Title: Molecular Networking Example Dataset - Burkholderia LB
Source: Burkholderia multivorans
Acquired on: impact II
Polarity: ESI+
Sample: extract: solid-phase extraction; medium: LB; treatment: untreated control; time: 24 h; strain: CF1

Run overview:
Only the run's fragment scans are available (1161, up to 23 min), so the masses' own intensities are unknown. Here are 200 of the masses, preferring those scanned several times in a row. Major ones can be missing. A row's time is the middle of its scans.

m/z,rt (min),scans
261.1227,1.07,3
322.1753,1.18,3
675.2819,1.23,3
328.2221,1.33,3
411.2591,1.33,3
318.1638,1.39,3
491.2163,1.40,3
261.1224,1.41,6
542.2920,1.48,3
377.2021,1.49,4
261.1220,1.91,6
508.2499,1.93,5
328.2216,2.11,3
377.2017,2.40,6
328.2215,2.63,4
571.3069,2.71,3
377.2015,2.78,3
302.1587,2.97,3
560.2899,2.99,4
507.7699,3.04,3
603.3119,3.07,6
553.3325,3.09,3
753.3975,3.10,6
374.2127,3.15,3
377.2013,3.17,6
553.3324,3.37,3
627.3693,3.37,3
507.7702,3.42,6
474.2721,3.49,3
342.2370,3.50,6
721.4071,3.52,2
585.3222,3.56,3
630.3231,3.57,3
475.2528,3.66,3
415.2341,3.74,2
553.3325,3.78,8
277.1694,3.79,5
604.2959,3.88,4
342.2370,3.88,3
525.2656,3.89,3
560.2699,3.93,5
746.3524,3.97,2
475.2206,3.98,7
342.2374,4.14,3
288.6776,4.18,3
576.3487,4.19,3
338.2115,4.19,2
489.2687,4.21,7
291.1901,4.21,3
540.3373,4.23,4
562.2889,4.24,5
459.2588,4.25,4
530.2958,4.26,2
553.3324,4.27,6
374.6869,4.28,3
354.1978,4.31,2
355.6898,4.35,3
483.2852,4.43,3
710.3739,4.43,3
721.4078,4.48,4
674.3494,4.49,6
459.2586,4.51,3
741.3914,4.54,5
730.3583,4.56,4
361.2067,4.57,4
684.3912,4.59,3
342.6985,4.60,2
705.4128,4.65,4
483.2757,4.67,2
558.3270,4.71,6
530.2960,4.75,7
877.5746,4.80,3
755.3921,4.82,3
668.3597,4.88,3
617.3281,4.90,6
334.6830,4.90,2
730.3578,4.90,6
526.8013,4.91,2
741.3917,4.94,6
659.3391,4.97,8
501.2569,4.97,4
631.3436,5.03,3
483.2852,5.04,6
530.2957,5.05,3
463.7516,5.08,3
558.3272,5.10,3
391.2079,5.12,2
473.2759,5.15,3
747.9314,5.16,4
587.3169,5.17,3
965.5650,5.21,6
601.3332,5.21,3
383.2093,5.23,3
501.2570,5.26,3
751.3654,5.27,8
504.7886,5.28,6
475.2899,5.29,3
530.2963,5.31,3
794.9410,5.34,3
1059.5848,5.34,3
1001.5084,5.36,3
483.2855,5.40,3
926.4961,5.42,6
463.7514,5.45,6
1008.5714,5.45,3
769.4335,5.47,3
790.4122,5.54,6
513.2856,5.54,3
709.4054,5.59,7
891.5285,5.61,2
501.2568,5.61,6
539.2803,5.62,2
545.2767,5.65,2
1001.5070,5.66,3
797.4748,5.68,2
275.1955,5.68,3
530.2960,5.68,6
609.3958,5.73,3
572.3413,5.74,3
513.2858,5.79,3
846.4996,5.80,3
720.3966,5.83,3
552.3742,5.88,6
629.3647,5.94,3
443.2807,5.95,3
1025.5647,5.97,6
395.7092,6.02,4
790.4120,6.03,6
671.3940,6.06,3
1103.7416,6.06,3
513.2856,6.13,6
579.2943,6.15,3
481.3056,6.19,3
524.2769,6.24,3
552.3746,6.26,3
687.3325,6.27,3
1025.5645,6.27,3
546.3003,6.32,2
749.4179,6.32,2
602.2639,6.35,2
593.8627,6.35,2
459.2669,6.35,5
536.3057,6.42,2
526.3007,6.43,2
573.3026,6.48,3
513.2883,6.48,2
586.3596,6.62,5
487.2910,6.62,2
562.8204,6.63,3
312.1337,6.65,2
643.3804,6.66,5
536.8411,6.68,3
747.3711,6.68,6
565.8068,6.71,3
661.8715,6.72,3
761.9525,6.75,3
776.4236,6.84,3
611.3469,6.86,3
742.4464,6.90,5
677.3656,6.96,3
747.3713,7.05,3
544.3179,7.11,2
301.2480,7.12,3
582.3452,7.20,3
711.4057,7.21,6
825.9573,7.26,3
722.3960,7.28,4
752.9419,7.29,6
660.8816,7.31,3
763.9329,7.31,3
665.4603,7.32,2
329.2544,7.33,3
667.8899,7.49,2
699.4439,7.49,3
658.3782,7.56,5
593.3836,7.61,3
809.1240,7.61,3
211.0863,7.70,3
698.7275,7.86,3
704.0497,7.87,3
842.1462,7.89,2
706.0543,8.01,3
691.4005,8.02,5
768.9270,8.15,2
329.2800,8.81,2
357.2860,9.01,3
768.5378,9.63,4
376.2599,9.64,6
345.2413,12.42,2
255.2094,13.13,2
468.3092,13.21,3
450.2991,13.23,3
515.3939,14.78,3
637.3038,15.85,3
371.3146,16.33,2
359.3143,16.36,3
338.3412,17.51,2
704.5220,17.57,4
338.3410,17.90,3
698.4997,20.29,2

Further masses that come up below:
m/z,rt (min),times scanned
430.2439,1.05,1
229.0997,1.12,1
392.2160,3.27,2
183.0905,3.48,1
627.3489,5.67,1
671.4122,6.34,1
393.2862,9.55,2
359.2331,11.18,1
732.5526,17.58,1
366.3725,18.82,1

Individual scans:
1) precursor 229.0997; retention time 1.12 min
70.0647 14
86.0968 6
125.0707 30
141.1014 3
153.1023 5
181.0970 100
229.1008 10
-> [M+H]+ of C10H16N2O2S; a weak lead is cyclo(methionylpropyl), CSCCC1NC(=O)C2CCCN2C1=O or something close to it.
Peaks:
- 70.0647: C4H8N+
- 86.0968: C5H12N+
- 125.0707: C6H9N2O+
- 153.1023: C8H13N2O+ (loss of C2H4OS)
- 181.0970: C9H13N2O2+ (loss of CH4S)
- 229.1008: C10H17N2O2S+ precursor

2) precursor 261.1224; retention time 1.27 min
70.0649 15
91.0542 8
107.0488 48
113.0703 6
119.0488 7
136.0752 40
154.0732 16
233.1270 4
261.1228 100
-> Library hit: cyclo(tyrosyl-prolyl); C14H16N2O3; [M+H]+; O=C1C(Cc2ccc(O)cc2)N=C(O)C2CCCN12. Compound class: Organic acids and derivatives > Carboxylic acids and derivatives.
Peaks:
- 70.0649: C4H8N+ pyrrolinium (proline/pyrrolidine immonium)
- 91.0542: C7H7+ benzyl/tropylium
- 107.0488: C7H7O+ hydroxybenzyl
- 113.0703: C5H9N2O+
- 119.0488: C8H7O+
- 136.0752: C8H10NO+ tyrosine immonium
- 233.1270: C13H17N2O2+ (loss of CO)
- 261.1228: C14H17N2O3+ precursor

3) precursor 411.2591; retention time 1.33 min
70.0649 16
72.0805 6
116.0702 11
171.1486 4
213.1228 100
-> Likely CC(C)C(N)C(=O)NC(C(=O)N1CCCC1C(=O)N1CCCC1C(=O)O)C(C)C or a close isomer (C20H34N4O5, [M+H]+). Likely class: Polypeptides.
Peaks:
- 70.0649: C4H8N+
- 72.0805: C4H10N+
- 116.0702: C5H10NO2+
- 213.1228: C10H17N2O3+

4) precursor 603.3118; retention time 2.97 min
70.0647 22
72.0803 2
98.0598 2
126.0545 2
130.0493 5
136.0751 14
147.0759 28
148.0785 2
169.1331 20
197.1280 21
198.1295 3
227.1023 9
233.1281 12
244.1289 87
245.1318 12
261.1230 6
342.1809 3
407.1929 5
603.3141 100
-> Likely CC(C)C(N)C(=O)N1CCCC1C(=O)NC(Cc1ccc(O)cc1)C(=O)N1CCCC1C(=O)NC(CCC(N)=O)C(=O)O or a close isomer (C29H42N6O8, [M+H]+). Likely class: Polypeptides.
Peaks:
- 70.0647: C4H8N+
- 130.0493: C5H8NO3+
- 136.0751: C8H10NO+
- 147.0759: C5H11N2O3+
- 169.1331: C9H17N2O+
- 197.1280: C10H17N2O2+
- 233.1281: C13H17N2O2+
- 244.1289: C10H18N3O4+
- 261.1230: C14H17N2O3+
- 603.3141: C29H43N6O8+ precursor

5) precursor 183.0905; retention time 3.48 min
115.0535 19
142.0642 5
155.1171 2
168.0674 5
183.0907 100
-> [M+H]+ of C12H10N2: Harman, Cc1nccc2c1[nH]c1ccccc12. Likely class: Harmala alkaloids.
Ranked candidates for C12H10N2 [M+H]+:
- 0.91 Harman, Cc1nccc2c1[nH]c1ccccc12
- 0.09 none of these
Peaks:
- 115.0535: C9H7+ (loss of C3H4N2)
- 142.0642: C10H8N+ (loss of C2H3N)
- 183.0907: C12H11N2+ precursor

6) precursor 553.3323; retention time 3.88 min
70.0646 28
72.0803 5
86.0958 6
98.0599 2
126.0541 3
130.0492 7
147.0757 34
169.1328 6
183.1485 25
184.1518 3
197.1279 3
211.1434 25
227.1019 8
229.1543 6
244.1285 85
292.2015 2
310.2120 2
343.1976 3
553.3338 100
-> [M+H]+ of C26H44N6O7; a weak lead is CC(C)CC(N)C(=O)N1CCCC1C(=O)NC(C(=O)N1CCCC1C(=O)NC(CCC(N)=O)C(=O)O)C(C)C or something close to it.
Peaks:
- 70.0646: C4H8N+
- 72.0803: C4H10N+
- 86.0958: C5H12N+
- 130.0492: C5H8NO3+
- 147.0757: C5H11N2O3+
- 169.1328: C9H17N2O+
- 197.1279: C10H17N2O2+
- 211.1434: C11H19N2O2+
- 229.1543: C11H21N2O3+
- 244.1285: C10H18N3O4+
- 553.3338: C26H45N6O7+ precursor

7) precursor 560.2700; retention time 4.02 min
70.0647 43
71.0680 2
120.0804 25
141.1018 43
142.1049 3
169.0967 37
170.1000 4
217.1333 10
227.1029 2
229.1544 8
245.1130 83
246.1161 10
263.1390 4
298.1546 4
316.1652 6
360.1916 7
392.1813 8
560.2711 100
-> Likely CC(N)C(=O)N1CCCC1C(=O)NC(Cc1ccccc1)C(=O)N1CCCC1C(=O)NC(CCC(=O)O)C(=O)O or a close isomer (C27H37N5O8, [M+H]+). Likely class: Polypeptides.
Peaks:
- 70.0647: C4H8N+
- 120.0804: C8H10N+
- 141.1018: C7H13N2O+
- 169.0967: C8H13N2O2+
- 217.1333: C13H17N2O+
- 229.1544: C11H21N2O3+
- 245.1130: C10H17N2O5+
- 263.1390: C14H19N2O3+
- 298.1546: C17H20N3O2+
- 316.1652: C17H22N3O3+
- 560.2711: C27H38N5O8+ precursor

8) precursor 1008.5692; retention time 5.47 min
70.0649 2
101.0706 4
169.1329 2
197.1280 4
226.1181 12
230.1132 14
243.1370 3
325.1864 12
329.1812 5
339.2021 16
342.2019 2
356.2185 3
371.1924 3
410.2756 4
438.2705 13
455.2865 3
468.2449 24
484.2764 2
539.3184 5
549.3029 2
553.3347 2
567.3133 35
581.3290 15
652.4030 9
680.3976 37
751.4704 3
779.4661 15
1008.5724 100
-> [M+H]+ of C46H77N11O14; a weak lead is CCC(C)C(NC(=O)C(CCC(=O)O)NC(=O)C(CC(C)C)NC(=O)C(CCC(N)=O)NC(=O)C1CCCN1C(=O)C(N)C(C)C)C(=O)NC(C(=O)N1CCCC1C(=O)NC(CC(N)=O)C(=O)O)C(C)C or something close to it.
Ranked candidates for C46H77N11O14 [M+H]+:
- 0.26 CCC(C)C(NC(=O)C(CCC(=O)O)NC(=O)C(CC(C)C)NC(=O)C(CCC(N)=O)NC(=O)C1CCCN1C(=O)C(N)C(C)C)C(=O)NC(C(=O)N1CCCC1C(=O)NC(CC(N)=O)C(=O)O)C(C)C
- 0.74 none of these
Peaks:
- 70.0649: C4H8N+
- 101.0706: C4H9N2O+
- 169.1329: C9H17N2O+
- 197.1280: C10H17N2O2+
- 226.1181: C10H16N3O3+
- 1008.5724: C46H78N11O14+ precursor

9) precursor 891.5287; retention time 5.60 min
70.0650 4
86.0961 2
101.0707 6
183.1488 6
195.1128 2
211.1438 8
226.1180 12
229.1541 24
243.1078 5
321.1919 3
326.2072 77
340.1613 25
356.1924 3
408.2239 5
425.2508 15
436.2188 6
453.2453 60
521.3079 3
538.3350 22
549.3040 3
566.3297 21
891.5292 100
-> [M+H]+ of C42H70N10O11; a weak lead is CCC(C)C(NC(=O)C(CC(N)=O)NC(=O)C(CCC(N)=O)NC(=O)C1CCCN1C(=O)C(N)CC(C)C)C(=O)N1CCCC1C(=O)N1CCCC1C(=O)NC(CC(C)C)C(=O)O or something close to it.
Ranked candidates for C42H70N10O11 [M+H]+:
- 0.13 CCC(C)C(NC(=O)C(CC(N)=O)NC(=O)C(CCC(N)=O)NC(=O)C1CCCN1C(=O)C(N)CC(C)C)C(=O)N1CCCC1C(=O)N1CCCC1C(=O)NC(CC(C)C)C(=O)O
- 0.87 none of these
Peaks:
- 70.0650: C4H8N+
- 101.0707: C4H9N2O+
- 211.1438: C11H19N2O2+
- 226.1180: C10H16N3O3+
- 229.1541: C11H21N2O3+
- 891.5292: C42H71N10O11+ precursor

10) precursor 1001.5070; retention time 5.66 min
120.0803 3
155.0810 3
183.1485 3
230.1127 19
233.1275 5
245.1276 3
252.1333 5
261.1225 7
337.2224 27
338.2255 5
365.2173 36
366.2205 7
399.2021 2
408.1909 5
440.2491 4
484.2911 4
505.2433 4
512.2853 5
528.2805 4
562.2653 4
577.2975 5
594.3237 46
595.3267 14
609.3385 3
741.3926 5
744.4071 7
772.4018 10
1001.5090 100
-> [M+H]+ of C50H68N10O12; a weak lead is CCC(C)C(NC(=O)C1CCCN1C(=O)CNC(=O)C1CCCN1C(=O)C(Cc1ccccc1)NC(=O)C1CCCN1C(=O)C(N)Cc1ccc(O)cc1)C(=O)N1CCCC1C(=O)NC(CC(N)=O)C(=O)O or something close to it. Likely class: Carboxylic acids and derivatives.
Ranked candidates for C50H68N10O12 [M+H]+:
- 0.38 CCC(C)C(NC(=O)C1CCCN1C(=O)CNC(=O)C1CCCN1C(=O)C(Cc1ccccc1)NC(=O)C1CCCN1C(=O)C(N)Cc1ccc(O)cc1)C(=O)N1CCCC1C(=O)NC(CC(N)=O)C(=O)O
- 0.62 none of these
Peaks:
- 120.0803: C8H10N+
- 155.0810: C7H11N2O2+
- 233.1275: C13H17N2O2+
- 245.1276: C14H17N2O2+
- 1001.5090: C50H69N10O12+ precursor

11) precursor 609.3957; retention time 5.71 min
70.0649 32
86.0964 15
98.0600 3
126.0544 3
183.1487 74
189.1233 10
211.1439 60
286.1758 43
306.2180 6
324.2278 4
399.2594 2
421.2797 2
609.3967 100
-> [M+H]+ of C30H52N6O7; a weak lead is CCC(C)C(N)C(=O)NC(CC(C)C)C(=O)N1CCCC1C(=O)NC(C(=O)N1CCCC1C(=O)NC(C)C(=O)O)C(C)C or something close to it. Likely class: Polypeptides.
Peaks:
- 70.0649: C4H8N+
- 86.0964: C5H12N+
- 189.1233: C8H17N2O3+
- 211.1439: C11H19N2O2+
- 286.1758: C13H24N3O4+
- 324.2278: C17H30N3O3+
- 609.3967: C30H53N6O7+ precursor

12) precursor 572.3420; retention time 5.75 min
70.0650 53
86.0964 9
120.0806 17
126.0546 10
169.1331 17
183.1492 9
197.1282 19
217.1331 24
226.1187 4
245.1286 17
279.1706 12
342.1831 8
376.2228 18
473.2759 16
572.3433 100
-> [M+H]+ of C30H45N5O6; a weak lead is CC(C)CC(NC(=O)C(Cc1ccccc1)NC(=O)C1CCCN1C(=O)C1CCCN1C(=O)C(N)C(C)C)C(=O)O or something close to it. Likely class: Polypeptides.
Peaks:
- 70.0650: C4H8N+
- 86.0964: C5H12N+
- 120.0806: C8H10N+
- 126.0546: C6H8NO2+
- 169.1331: C9H17N2O+
- 197.1282: C10H17N2O2+
- 217.1331: C13H17N2O+
- 226.1187: C10H16N3O3+
- 245.1286: C14H17N2O2+
- 279.1706: C15H23N2O3+
- 342.1831: C19H24N3O3+
- 473.2759: C25H37N4O5+ (loss of C5H9NO)
- 572.3433: C30H46N5O6+ precursor

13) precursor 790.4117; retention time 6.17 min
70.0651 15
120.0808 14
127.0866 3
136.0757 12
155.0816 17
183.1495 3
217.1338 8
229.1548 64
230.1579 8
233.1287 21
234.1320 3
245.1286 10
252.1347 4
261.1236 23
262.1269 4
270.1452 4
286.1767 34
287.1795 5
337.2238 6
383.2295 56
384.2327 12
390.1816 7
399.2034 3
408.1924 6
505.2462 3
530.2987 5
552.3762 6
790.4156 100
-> Likely CCC(C)C(NC(=O)C1CCCN1C(=O)CNC(=O)C1CCCN1C(=O)C(Cc1ccccc1)NC(=O)C1CCCN1C(=O)C(N)Cc1ccc(O)cc1)C(=O)O or a close isomer (C41H55N7O9, [M+H]+).
Peaks:
- 70.0651: C4H8N+
- 120.0808: C8H10N+
- 127.0866: C6H11N2O+
- 136.0757: C8H10NO+
- 155.0816: C7H11N2O2+
- 217.1338: C13H17N2O+
- 229.1548: C11H21N2O3+
- 233.1287: C13H17N2O2+
- 245.1286: C14H17N2O2+
- 252.1347: C12H18N3O3+
- 261.1236: C14H17N2O3+
- 790.4156: C41H56N7O9+ precursor

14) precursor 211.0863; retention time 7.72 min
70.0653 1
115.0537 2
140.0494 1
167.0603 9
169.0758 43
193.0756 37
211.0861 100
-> [M+H]+ of C13H10N2O: 1-acetyl beta carboline, CC(=O)c1nccc2c1[nH]c1ccccc12. Likely class: Harmala alkaloids.
Ranked candidates for C13H10N2O [M+H]+:
- 0.92 1-acetyl beta carboline, CC(=O)c1nccc2c1[nH]c1ccccc12
- 0.08 none of these
Peaks:
- 115.0537: C9H7+ (loss of C4H4N2O)
- 167.0603: C11H7N2+ (loss of C2H4O)
- 169.0758: C11H9N2+ (loss of C2H2O)
- 193.0756: C13H9N2+ (loss of H2O)
- 211.0861: C13H11N2O+ precursor

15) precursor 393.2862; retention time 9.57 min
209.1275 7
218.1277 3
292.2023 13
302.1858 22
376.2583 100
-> Tentatively CC(C)(C)C(=O)Nc1cc(NC(=O)C(C)(C)C)cc(NC(=O)C(C)(C)C)c1 (C21H33N3O3, [M+NH4]+). Likely class: Benzene and substituted derivatives.
Ranked candidates for C21H33N3O3 [M+NH4]+:
- 0.65 CC(C)(C)C(=O)Nc1cc(NC(=O)C(C)(C)C)cc(NC(=O)C(C)(C)C)c1
- 0.05 N-[3,5-bis(2-methylbutanoylamino)phenyl]-2-methylbutanamide, CCC(C)C(=O)Nc1cc(NC(=O)C(C)CC)cc(NC(=O)C(C)CC)c1
- 0.30 none of these
Peaks:
- 209.1275: C11H17N2O2+
- 292.2023: C16H26N3O2+
- 376.2583: C21H34N3O3+ (loss of NH3)

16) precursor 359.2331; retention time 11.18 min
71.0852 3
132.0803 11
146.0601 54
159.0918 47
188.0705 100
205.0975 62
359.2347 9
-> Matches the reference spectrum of C10:0 N-Acyl Tryptophan. Formula C21H30N2O3, ion [M+H]+, structure CCCCCCCCCC(=O)NC(Cc1c[nH]c2ccccc12)C(=O)O.
Peaks:
- 132.0803: C9H10N+
- 146.0601: C9H8NO+
- 159.0918: C10H11N2+ tryptophan immonium
- 188.0705: C11H10NO2+
- 205.0975: C11H13N2O2+
- 359.2347: C21H31N2O3+ precursor

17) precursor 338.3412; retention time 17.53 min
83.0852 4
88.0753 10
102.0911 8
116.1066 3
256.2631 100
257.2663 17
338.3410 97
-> Likely N-cyclohexylhexadecanamide, CCCCCCCCCCCCCCCC(=O)NC1CCCCC1 or a close isomer (C22H43NO, [M+H]+). Likely class: Fatty Acyls.
Peaks:
- 88.0753: C4H10NO+
- 102.0911: C5H12NO+
- 256.2631: C16H34NO+ (loss of C6H10)
- 338.3410: C22H44NO+ precursor

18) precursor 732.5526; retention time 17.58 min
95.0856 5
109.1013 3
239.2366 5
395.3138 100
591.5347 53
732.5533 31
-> Lipid: PE 35:1 (C40H78NO8P, [M+H]+).
Peaks:
- 95.0856: C7H11+
- 239.2366: C16H31O+
- 395.3138: C24H43O4+
- 591.5347: C38H71O4+
- 732.5533: C40H79NO8P+ precursor

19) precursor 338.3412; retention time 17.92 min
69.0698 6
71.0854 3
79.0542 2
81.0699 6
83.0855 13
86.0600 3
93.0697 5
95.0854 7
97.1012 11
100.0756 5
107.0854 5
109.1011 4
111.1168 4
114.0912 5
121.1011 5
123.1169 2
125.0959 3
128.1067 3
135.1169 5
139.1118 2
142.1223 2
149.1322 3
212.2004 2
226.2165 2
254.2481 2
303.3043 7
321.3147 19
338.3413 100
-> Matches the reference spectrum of FA 22:1 amide: C22H43NO, ion [M+H]+. Compound class: fatty acid amide.
Peaks:
- 69.0698: C5H9+
- 71.0854: C5H11+
- 79.0542: C6H7+
- 81.0699: C6H9+
- 83.0855: C6H11+
- 86.0600: C4H8NO+
- 93.0697: C7H9+
- 95.0854: C7H11+
- 97.1012: C7H13+
- 100.0756: C5H10NO+
- 107.0854: C8H11+
- 109.1011: C8H13+
- 111.1168: C8H15+
- 114.0912: C6H12NO+
- 121.1011: C9H13+
- 123.1169: C9H15+
- 125.0959: C8H13O+
- 128.1067: C7H14NO+
- 135.1169: C10H15+
- 139.1118: C9H15O+
- 142.1223: C8H16NO+
- 149.1322: C11H17+
- 212.2004: C13H26NO+
- 226.2165: C14H28NO+
- 254.2481: C16H32NO+ (loss of C6H12)
- 303.3043: C22H39+ (loss of H2O + NH3)
- 321.3147: C22H41O+ (loss of NH3)
- 338.3413: C22H44NO+ precursor

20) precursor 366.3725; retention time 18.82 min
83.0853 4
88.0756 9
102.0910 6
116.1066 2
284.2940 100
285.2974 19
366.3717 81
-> Likely N-cyclohexyloctadecanamide, CCCCCCCCCCCCCCCCCC(=O)NC1CCCCC1 or a close isomer (C24H47NO, [M+H]+). Likely class: Fatty Acyls.
Peaks:
- 88.0756: C4H10NO+
- 102.0910: C5H12NO+
- 284.2940: C18H38NO+ (loss of C6H10)
- 366.3717: C24H48NO+ precursor

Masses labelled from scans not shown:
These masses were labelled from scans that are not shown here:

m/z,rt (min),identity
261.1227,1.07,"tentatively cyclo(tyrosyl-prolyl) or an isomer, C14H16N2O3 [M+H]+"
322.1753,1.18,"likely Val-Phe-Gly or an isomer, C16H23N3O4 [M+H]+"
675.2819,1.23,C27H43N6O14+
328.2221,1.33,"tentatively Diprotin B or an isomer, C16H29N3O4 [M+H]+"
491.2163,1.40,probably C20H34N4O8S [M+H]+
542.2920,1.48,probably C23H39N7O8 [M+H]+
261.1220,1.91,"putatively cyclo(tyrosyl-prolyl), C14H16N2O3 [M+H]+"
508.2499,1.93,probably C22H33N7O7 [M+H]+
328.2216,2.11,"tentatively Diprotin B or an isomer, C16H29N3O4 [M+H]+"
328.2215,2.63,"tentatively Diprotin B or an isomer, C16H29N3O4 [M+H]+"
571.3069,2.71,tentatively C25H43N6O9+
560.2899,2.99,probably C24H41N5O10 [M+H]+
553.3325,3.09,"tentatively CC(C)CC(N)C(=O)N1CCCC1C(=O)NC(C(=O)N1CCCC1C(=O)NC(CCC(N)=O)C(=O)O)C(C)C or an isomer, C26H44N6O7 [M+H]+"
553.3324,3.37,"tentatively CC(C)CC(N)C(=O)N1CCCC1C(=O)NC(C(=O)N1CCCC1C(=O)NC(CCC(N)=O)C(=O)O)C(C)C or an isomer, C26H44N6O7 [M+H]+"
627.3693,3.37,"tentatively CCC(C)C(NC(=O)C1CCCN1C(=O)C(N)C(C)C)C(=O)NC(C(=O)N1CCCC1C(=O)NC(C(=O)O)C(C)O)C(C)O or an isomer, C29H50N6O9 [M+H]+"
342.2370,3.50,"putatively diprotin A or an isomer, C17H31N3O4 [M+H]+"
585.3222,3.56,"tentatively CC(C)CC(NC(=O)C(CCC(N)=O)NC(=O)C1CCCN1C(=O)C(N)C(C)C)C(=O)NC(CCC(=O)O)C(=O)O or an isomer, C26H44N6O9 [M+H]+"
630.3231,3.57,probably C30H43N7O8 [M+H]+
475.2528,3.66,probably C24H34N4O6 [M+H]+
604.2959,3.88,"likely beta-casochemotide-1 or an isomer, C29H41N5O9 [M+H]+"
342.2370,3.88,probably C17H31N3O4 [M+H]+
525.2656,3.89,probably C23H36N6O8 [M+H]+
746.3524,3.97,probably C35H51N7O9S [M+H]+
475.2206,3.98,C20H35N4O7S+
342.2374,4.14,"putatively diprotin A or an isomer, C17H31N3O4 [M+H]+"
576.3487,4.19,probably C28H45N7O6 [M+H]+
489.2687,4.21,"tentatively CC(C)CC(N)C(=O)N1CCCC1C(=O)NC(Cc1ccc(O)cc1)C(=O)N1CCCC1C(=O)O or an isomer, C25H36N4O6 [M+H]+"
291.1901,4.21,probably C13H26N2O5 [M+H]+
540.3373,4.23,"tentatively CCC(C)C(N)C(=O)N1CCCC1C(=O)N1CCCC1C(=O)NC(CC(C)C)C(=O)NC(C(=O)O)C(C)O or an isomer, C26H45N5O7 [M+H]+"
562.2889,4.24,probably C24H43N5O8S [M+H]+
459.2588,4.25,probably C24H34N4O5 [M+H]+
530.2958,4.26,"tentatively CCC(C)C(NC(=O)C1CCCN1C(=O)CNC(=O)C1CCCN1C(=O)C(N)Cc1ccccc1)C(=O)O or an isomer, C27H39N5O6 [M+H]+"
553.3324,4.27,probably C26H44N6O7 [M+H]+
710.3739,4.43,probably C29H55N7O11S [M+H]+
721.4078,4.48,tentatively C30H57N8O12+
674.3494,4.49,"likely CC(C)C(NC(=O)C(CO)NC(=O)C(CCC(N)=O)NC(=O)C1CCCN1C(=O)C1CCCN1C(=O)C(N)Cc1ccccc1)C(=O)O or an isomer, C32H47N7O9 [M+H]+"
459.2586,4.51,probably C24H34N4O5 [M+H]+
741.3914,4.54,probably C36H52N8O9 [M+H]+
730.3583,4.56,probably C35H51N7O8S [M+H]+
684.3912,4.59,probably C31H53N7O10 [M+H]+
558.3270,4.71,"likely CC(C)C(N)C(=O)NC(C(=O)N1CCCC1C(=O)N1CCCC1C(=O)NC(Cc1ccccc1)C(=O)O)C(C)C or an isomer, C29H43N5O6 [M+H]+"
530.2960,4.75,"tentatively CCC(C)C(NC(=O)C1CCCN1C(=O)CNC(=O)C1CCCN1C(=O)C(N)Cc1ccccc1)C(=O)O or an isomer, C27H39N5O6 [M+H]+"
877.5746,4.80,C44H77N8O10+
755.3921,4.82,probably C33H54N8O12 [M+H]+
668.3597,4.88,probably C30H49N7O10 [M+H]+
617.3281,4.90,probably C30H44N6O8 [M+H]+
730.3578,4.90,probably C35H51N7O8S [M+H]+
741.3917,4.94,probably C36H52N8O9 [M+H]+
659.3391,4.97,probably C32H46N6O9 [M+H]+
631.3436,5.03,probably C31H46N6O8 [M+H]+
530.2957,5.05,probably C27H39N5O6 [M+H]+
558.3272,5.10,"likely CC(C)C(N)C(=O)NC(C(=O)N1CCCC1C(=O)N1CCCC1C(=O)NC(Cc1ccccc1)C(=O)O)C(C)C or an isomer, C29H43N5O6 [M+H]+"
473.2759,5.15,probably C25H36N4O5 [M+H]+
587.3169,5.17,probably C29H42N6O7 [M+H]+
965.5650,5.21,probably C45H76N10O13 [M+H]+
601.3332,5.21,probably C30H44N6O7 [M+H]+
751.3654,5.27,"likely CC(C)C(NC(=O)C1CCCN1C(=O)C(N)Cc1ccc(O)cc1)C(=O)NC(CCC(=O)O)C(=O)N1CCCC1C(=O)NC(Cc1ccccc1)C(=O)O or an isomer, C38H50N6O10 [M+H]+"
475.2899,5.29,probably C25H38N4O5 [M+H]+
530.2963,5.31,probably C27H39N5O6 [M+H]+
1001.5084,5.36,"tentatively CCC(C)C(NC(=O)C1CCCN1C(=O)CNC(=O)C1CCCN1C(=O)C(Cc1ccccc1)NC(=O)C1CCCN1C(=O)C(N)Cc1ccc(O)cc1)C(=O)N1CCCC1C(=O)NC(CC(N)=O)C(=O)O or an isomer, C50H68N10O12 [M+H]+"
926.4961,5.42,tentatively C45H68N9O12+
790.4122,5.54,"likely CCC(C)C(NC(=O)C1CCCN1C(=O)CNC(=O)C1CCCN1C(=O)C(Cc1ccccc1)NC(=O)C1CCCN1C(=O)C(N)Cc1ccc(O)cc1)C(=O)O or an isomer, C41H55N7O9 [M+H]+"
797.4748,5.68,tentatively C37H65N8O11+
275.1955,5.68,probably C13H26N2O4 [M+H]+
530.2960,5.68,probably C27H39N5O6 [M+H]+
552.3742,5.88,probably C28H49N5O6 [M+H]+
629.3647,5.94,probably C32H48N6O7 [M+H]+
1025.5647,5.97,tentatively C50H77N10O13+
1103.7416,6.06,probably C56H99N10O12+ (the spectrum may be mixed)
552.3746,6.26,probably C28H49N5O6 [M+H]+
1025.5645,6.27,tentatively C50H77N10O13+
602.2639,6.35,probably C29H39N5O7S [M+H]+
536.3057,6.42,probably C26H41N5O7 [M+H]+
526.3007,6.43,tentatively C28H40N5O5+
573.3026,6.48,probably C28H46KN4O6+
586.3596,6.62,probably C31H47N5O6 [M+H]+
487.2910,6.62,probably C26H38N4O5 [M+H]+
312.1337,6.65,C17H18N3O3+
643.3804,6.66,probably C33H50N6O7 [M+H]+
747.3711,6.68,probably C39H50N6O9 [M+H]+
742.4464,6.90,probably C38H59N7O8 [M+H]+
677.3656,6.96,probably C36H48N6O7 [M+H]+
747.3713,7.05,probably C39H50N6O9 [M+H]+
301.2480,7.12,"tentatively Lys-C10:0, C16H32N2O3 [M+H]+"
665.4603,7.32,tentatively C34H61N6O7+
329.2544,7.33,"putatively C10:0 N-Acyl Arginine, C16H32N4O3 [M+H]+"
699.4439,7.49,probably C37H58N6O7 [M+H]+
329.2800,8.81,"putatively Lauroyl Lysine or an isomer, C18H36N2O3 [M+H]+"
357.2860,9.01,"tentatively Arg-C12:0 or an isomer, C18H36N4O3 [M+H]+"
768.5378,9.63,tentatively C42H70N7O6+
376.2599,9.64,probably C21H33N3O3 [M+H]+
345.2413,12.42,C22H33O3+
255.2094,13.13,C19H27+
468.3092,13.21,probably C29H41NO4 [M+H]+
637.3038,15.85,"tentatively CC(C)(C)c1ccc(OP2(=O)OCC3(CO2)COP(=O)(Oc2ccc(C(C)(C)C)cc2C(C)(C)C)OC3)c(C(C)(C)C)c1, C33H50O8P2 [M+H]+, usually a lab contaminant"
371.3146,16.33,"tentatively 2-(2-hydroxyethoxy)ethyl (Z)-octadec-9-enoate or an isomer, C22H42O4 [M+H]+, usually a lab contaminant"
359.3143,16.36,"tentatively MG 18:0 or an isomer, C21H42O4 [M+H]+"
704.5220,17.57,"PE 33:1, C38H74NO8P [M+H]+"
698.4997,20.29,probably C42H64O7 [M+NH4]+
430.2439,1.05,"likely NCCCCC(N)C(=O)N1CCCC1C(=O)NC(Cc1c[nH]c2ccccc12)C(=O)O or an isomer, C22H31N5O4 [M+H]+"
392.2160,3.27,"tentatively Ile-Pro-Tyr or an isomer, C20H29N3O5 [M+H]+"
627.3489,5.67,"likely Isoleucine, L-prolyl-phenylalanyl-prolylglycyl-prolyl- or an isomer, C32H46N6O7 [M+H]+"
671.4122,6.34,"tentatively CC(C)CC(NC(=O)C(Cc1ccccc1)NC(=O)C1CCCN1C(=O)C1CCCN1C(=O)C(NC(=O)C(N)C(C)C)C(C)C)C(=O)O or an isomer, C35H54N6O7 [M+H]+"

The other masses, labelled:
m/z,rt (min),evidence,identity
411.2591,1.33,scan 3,"likely CC(C)C(N)C(=O)NC(C(=O)N1CCCC1C(=O)N1CCCC1C(=O)O)C(C)C or an isomer, C20H34N4O5 [M+H]+"
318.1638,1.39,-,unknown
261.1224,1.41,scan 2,"putatively cyclo(tyrosyl-prolyl), C14H16N2O3 [M+H]+"
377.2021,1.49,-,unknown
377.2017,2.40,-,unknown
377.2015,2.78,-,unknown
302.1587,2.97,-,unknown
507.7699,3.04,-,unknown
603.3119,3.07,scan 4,"likely CC(C)C(N)C(=O)N1CCCC1C(=O)NC(Cc1ccc(O)cc1)C(=O)N1CCCC1C(=O)NC(CCC(N)=O)C(=O)O or an isomer, C29H42N6O8 [M+H]+"
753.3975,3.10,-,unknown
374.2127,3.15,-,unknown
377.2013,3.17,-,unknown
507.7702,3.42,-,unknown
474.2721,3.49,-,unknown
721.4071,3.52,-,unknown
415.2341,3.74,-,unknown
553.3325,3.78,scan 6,"tentatively CC(C)CC(N)C(=O)N1CCCC1C(=O)NC(C(=O)N1CCCC1C(=O)NC(CCC(N)=O)C(=O)O)C(C)C or an isomer, C26H44N6O7 [M+H]+"
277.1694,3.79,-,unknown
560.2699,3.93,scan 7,"likely CC(N)C(=O)N1CCCC1C(=O)NC(Cc1ccccc1)C(=O)N1CCCC1C(=O)NC(CCC(=O)O)C(=O)O or an isomer, C27H37N5O8 [M+H]+"
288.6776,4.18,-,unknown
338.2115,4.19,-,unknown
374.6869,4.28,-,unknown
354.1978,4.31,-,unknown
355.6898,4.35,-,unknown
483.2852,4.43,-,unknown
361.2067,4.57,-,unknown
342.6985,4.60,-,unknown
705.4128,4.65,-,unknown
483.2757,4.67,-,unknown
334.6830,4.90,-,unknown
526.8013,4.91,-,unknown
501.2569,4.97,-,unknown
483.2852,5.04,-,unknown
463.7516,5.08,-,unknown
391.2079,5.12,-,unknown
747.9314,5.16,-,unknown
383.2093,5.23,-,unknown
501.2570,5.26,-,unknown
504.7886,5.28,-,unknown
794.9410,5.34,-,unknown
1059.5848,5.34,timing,probably [2M+H]+ of the molecule that gives 530.2963 (C27H39N5O6)
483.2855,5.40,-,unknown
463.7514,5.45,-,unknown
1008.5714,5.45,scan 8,"tentatively CCC(C)C(NC(=O)C(CCC(=O)O)NC(=O)C(CC(C)C)NC(=O)C(CCC(N)=O)NC(=O)C1CCCN1C(=O)C(N)C(C)C)C(=O)NC(C(=O)N1CCCC1C(=O)NC(CC(N)=O)C(=O)O)C(C)C or an isomer, C46H77N11O14 [M+H]+"
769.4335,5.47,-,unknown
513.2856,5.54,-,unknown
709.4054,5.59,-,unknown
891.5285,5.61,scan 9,"tentatively CCC(C)C(NC(=O)C(CC(N)=O)NC(=O)C(CCC(N)=O)NC(=O)C1CCCN1C(=O)C(N)CC(C)C)C(=O)N1CCCC1C(=O)N1CCCC1C(=O)NC(CC(C)C)C(=O)O or an isomer, C42H70N10O11 [M+H]+"
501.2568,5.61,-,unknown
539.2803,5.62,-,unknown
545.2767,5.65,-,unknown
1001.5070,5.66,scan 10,"tentatively CCC(C)C(NC(=O)C1CCCN1C(=O)CNC(=O)C1CCCN1C(=O)C(Cc1ccccc1)NC(=O)C1CCCN1C(=O)C(N)Cc1ccc(O)cc1)C(=O)N1CCCC1C(=O)NC(CC(N)=O)C(=O)O or an isomer, C50H68N10O12 [M+H]+"
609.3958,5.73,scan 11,"tentatively CCC(C)C(N)C(=O)NC(CC(C)C)C(=O)N1CCCC1C(=O)NC(C(=O)N1CCCC1C(=O)NC(C)C(=O)O)C(C)C or an isomer, C30H52N6O7 [M+H]+"
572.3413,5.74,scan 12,"tentatively CC(C)CC(NC(=O)C(Cc1ccccc1)NC(=O)C1CCCN1C(=O)C1CCCN1C(=O)C(N)C(C)C)C(=O)O or an isomer, C30H45N5O6 [M+H]+"
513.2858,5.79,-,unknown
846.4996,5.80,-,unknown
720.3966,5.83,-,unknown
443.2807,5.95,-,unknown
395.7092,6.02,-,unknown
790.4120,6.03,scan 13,"likely CCC(C)C(NC(=O)C1CCCN1C(=O)CNC(=O)C1CCCN1C(=O)C(Cc1ccccc1)NC(=O)C1CCCN1C(=O)C(N)Cc1ccc(O)cc1)C(=O)O or an isomer, C41H55N7O9 [M+H]+"
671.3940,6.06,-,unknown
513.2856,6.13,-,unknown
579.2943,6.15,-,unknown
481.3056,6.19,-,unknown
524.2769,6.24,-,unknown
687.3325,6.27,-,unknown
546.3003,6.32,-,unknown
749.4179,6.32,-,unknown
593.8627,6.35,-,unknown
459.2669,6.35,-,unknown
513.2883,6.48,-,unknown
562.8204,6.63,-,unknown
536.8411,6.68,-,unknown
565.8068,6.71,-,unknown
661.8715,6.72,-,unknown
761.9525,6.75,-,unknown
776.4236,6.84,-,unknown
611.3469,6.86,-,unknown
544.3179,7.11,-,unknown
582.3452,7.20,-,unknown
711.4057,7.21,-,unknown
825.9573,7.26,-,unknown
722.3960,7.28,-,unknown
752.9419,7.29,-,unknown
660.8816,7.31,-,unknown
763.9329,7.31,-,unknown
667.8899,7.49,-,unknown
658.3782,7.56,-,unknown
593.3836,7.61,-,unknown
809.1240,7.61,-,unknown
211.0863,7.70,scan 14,"1-acetyl beta carboline, C13H10N2O [M+H]+"
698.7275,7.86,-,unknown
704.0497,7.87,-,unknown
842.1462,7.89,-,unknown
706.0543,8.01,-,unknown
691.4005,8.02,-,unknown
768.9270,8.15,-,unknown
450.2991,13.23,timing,probably [M+H-H2O]+ of the molecule that gives 468.3092 (C29H41NO4)
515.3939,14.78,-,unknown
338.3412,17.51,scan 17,"likely N-cyclohexylhexadecanamide or an isomer, C22H43NO [M+H]+, usually a lab contaminant"
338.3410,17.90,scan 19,"putatively FA 22:1 amide, C22H43NO [M+H]+, usually a lab contaminant"
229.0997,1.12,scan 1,"tentatively cyclo(methionylpropyl) or an isomer, C10H16N2O2S [M+H]+"
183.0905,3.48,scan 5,"Harman, C12H10N2 [M+H]+"
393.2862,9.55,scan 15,"tentatively CC(C)(C)C(=O)Nc1cc(NC(=O)C(C)(C)C)cc(NC(=O)C(C)(C)C)c1, C21H33N3O3 [M+NH4]+, usually a lab contaminant"
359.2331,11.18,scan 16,"putatively C10:0 N-Acyl Tryptophan, C21H30N2O3 [M+H]+"
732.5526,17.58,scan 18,"PE 35:1, C40H78NO8P [M+H]+"
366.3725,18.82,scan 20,"likely N-cyclohexyloctadecanamide or an isomer, C24H47NO [M+H]+, usually a lab contaminant"

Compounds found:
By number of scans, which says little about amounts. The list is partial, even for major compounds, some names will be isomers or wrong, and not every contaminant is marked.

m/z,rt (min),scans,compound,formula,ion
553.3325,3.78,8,tentatively CC(C)CC(N)C(=O)N1CCCC1C(=O)NC(C(=O)N1CCCC1C(=O)NC(CCC(N)=O)C(=O)O)C(C)C or an isomer,C26H44N6O7,[M+H]+
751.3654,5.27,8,likely CC(C)C(NC(=O)C1CCCN1C(=O)C(N)Cc1ccc(O)cc1)C(=O)NC(CCC(=O)O)C(=O)N1CCCC1C(=O)NC(Cc1ccccc1)C(=O)O or an isomer,C38H50N6O10,[M+H]+
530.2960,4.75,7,tentatively CCC(C)C(NC(=O)C1CCCN1C(=O)CNC(=O)C1CCCN1C(=O)C(N)Cc1ccccc1)C(=O)O or an isomer,C27H39N5O6,[M+H]+
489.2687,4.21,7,tentatively CC(C)CC(N)C(=O)N1CCCC1C(=O)NC(Cc1ccc(O)cc1)C(=O)N1CCCC1C(=O)O or an isomer,C25H36N4O6,[M+H]+
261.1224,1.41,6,putatively cyclo(tyrosyl-prolyl),C14H16N2O3,[M+H]+
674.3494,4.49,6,likely CC(C)C(NC(=O)C(CO)NC(=O)C(CCC(N)=O)NC(=O)C1CCCN1C(=O)C1CCCN1C(=O)C(N)Cc1ccccc1)C(=O)O or an isomer,C32H47N7O9,[M+H]+
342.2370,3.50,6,putatively diprotin A or an isomer,C17H31N3O4,[M+H]+
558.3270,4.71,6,likely CC(C)C(N)C(=O)NC(C(=O)N1CCCC1C(=O)N1CCCC1C(=O)NC(Cc1ccccc1)C(=O)O)C(C)C or an isomer,C29H43N5O6,[M+H]+
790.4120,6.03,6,likely CCC(C)C(NC(=O)C1CCCN1C(=O)CNC(=O)C1CCCN1C(=O)C(Cc1ccccc1)NC(=O)C1CCCN1C(=O)C(N)Cc1ccc(O)cc1)C(=O)O or an isomer,C41H55N7O9,[M+H]+
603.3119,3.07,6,likely CC(C)C(N)C(=O)N1CCCC1C(=O)NC(Cc1ccc(O)cc1)C(=O)N1CCCC1C(=O)NC(CCC(N)=O)C(=O)O or an isomer,C29H42N6O8,[M+H]+
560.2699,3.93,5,likely CC(N)C(=O)N1CCCC1C(=O)NC(Cc1ccccc1)C(=O)N1CCCC1C(=O)NC(CCC(=O)O)C(=O)O or an isomer,C27H37N5O8,[M+H]+
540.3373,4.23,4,tentatively CCC(C)C(N)C(=O)N1CCCC1C(=O)N1CCCC1C(=O)NC(CC(C)C)C(=O)NC(C(=O)O)C(C)O or an isomer,C26H45N5O7,[M+H]+
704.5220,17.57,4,PE 33:1,C38H74NO8P,[M+H]+
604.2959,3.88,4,likely beta-casochemotide-1 or an isomer,C29H41N5O9,[M+H]+
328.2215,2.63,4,tentatively Diprotin B or an isomer,C16H29N3O4,[M+H]+
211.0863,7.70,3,1-acetyl beta carboline,C13H10N2O,[M+H]+
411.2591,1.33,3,likely CC(C)C(N)C(=O)NC(C(=O)N1CCCC1C(=O)N1CCCC1C(=O)O)C(C)C or an isomer,C20H34N4O5,[M+H]+
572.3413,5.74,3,tentatively CC(C)CC(NC(=O)C(Cc1ccccc1)NC(=O)C1CCCN1C(=O)C1CCCN1C(=O)C(N)C(C)C)C(=O)O or an isomer,C30H45N5O6,[M+H]+
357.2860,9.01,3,tentatively Arg-C12:0 or an isomer,C18H36N4O3,[M+H]+
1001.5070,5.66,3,tentatively CCC(C)C(NC(=O)C1CCCN1C(=O)CNC(=O)C1CCCN1C(=O)C(Cc1ccccc1)NC(=O)C1CCCN1C(=O)C(N)Cc1ccc(O)cc1)C(=O)N1CCCC1C(=O)NC(CC(N)=O)C(=O)O or an isomer,C50H68N10O12,[M+H]+
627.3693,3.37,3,tentatively CCC(C)C(NC(=O)C1CCCN1C(=O)C(N)C(C)C)C(=O)NC(C(=O)N1CCCC1C(=O)NC(C(=O)O)C(C)O)C(C)O or an isomer,C29H50N6O9,[M+H]+
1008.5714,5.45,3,tentatively CCC(C)C(NC(=O)C(CCC(=O)O)NC(=O)C(CC(C)C)NC(=O)C(CCC(N)=O)NC(=O)C1CCCN1C(=O)C(N)C(C)C)C(=O)NC(C(=O)N1CCCC1C(=O)NC(CC(N)=O)C(=O)O)C(C)C or an isomer,C46H77N11O14,[M+H]+
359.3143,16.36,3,tentatively MG 18:0 or an isomer,C21H42O4,[M+H]+
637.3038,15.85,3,"tentatively CC(C)(C)c1ccc(OP2(=O)OCC3(CO2)COP(=O)(Oc2ccc(C(C)(C)C)cc2C(C)(C)C)OC3)c(C(C)(C)C)c1, usually a lab contaminant",C33H50O8P2,[M+H]+
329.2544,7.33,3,putatively C10:0 N-Acyl Arginine,C16H32N4O3,[M+H]+
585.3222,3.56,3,tentatively CC(C)CC(NC(=O)C(CCC(N)=O)NC(=O)C1CCCN1C(=O)C(N)C(C)C)C(=O)NC(CCC(=O)O)C(=O)O or an isomer,C26H44N6O9,[M+H]+
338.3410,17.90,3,"putatively FA 22:1 amide, usually a lab contaminant",C22H43NO,[M+H]+
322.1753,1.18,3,likely Val-Phe-Gly or an isomer,C16H23N3O4,[M+H]+
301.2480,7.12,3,tentatively Lys-C10:0,C16H32N2O3,[M+H]+
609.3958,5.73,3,tentatively CCC(C)C(N)C(=O)NC(CC(C)C)C(=O)N1CCCC1C(=O)NC(C(=O)N1CCCC1C(=O)NC(C)C(=O)O)C(C)C or an isomer,C30H52N6O7,[M+H]+
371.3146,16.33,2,"tentatively 2-(2-hydroxyethoxy)ethyl (Z)-octadec-9-enoate or an isomer, usually a lab contaminant",C22H42O4,[M+H]+
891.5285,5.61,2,tentatively CCC(C)C(NC(=O)C(CC(N)=O)NC(=O)C(CCC(N)=O)NC(=O)C1CCCN1C(=O)C(N)CC(C)C)C(=O)N1CCCC1C(=O)N1CCCC1C(=O)NC(CC(C)C)C(=O)O or an isomer,C42H70N10O11,[M+H]+
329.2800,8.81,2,putatively Lauroyl Lysine or an isomer,C18H36N2O3,[M+H]+
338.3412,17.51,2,"likely N-cyclohexylhexadecanamide or an isomer, usually a lab contaminant",C22H43NO,[M+H]+
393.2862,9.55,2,"tentatively CC(C)(C)C(=O)Nc1cc(NC(=O)C(C)(C)C)cc(NC(=O)C(C)(C)C)c1, usually a lab contaminant",C21H33N3O3,[M+NH4]+
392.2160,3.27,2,tentatively Ile-Pro-Tyr or an isomer,C20H29N3O5,[M+H]+
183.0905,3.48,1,Harman,C12H10N2,[M+H]+
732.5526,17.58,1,PE 35:1,C40H78NO8P,[M+H]+
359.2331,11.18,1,putatively C10:0 N-Acyl Tryptophan,C21H30N2O3,[M+H]+
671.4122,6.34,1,tentatively CC(C)CC(NC(=O)C(Cc1ccccc1)NC(=O)C1CCCN1C(=O)C1CCCN1C(=O)C(NC(=O)C(N)C(C)C)C(C)C)C(=O)O or an isomer,C35H54N6O7,[M+H]+
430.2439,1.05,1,likely NCCCCC(N)C(=O)N1CCCC1C(=O)NC(Cc1c[nH]c2ccccc12)C(=O)O or an isomer,C22H31N5O4,[M+H]+
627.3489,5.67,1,"likely Isoleucine, L-prolyl-phenylalanyl-prolylglycyl-prolyl- or an isomer",C32H46N6O7,[M+H]+
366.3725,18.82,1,"likely N-cyclohexyloctadecanamide or an isomer, usually a lab contaminant",C24H47NO,[M+H]+
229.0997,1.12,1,tentatively cyclo(methionylpropyl) or an isomer,C10H16N2O2S,[M+H]+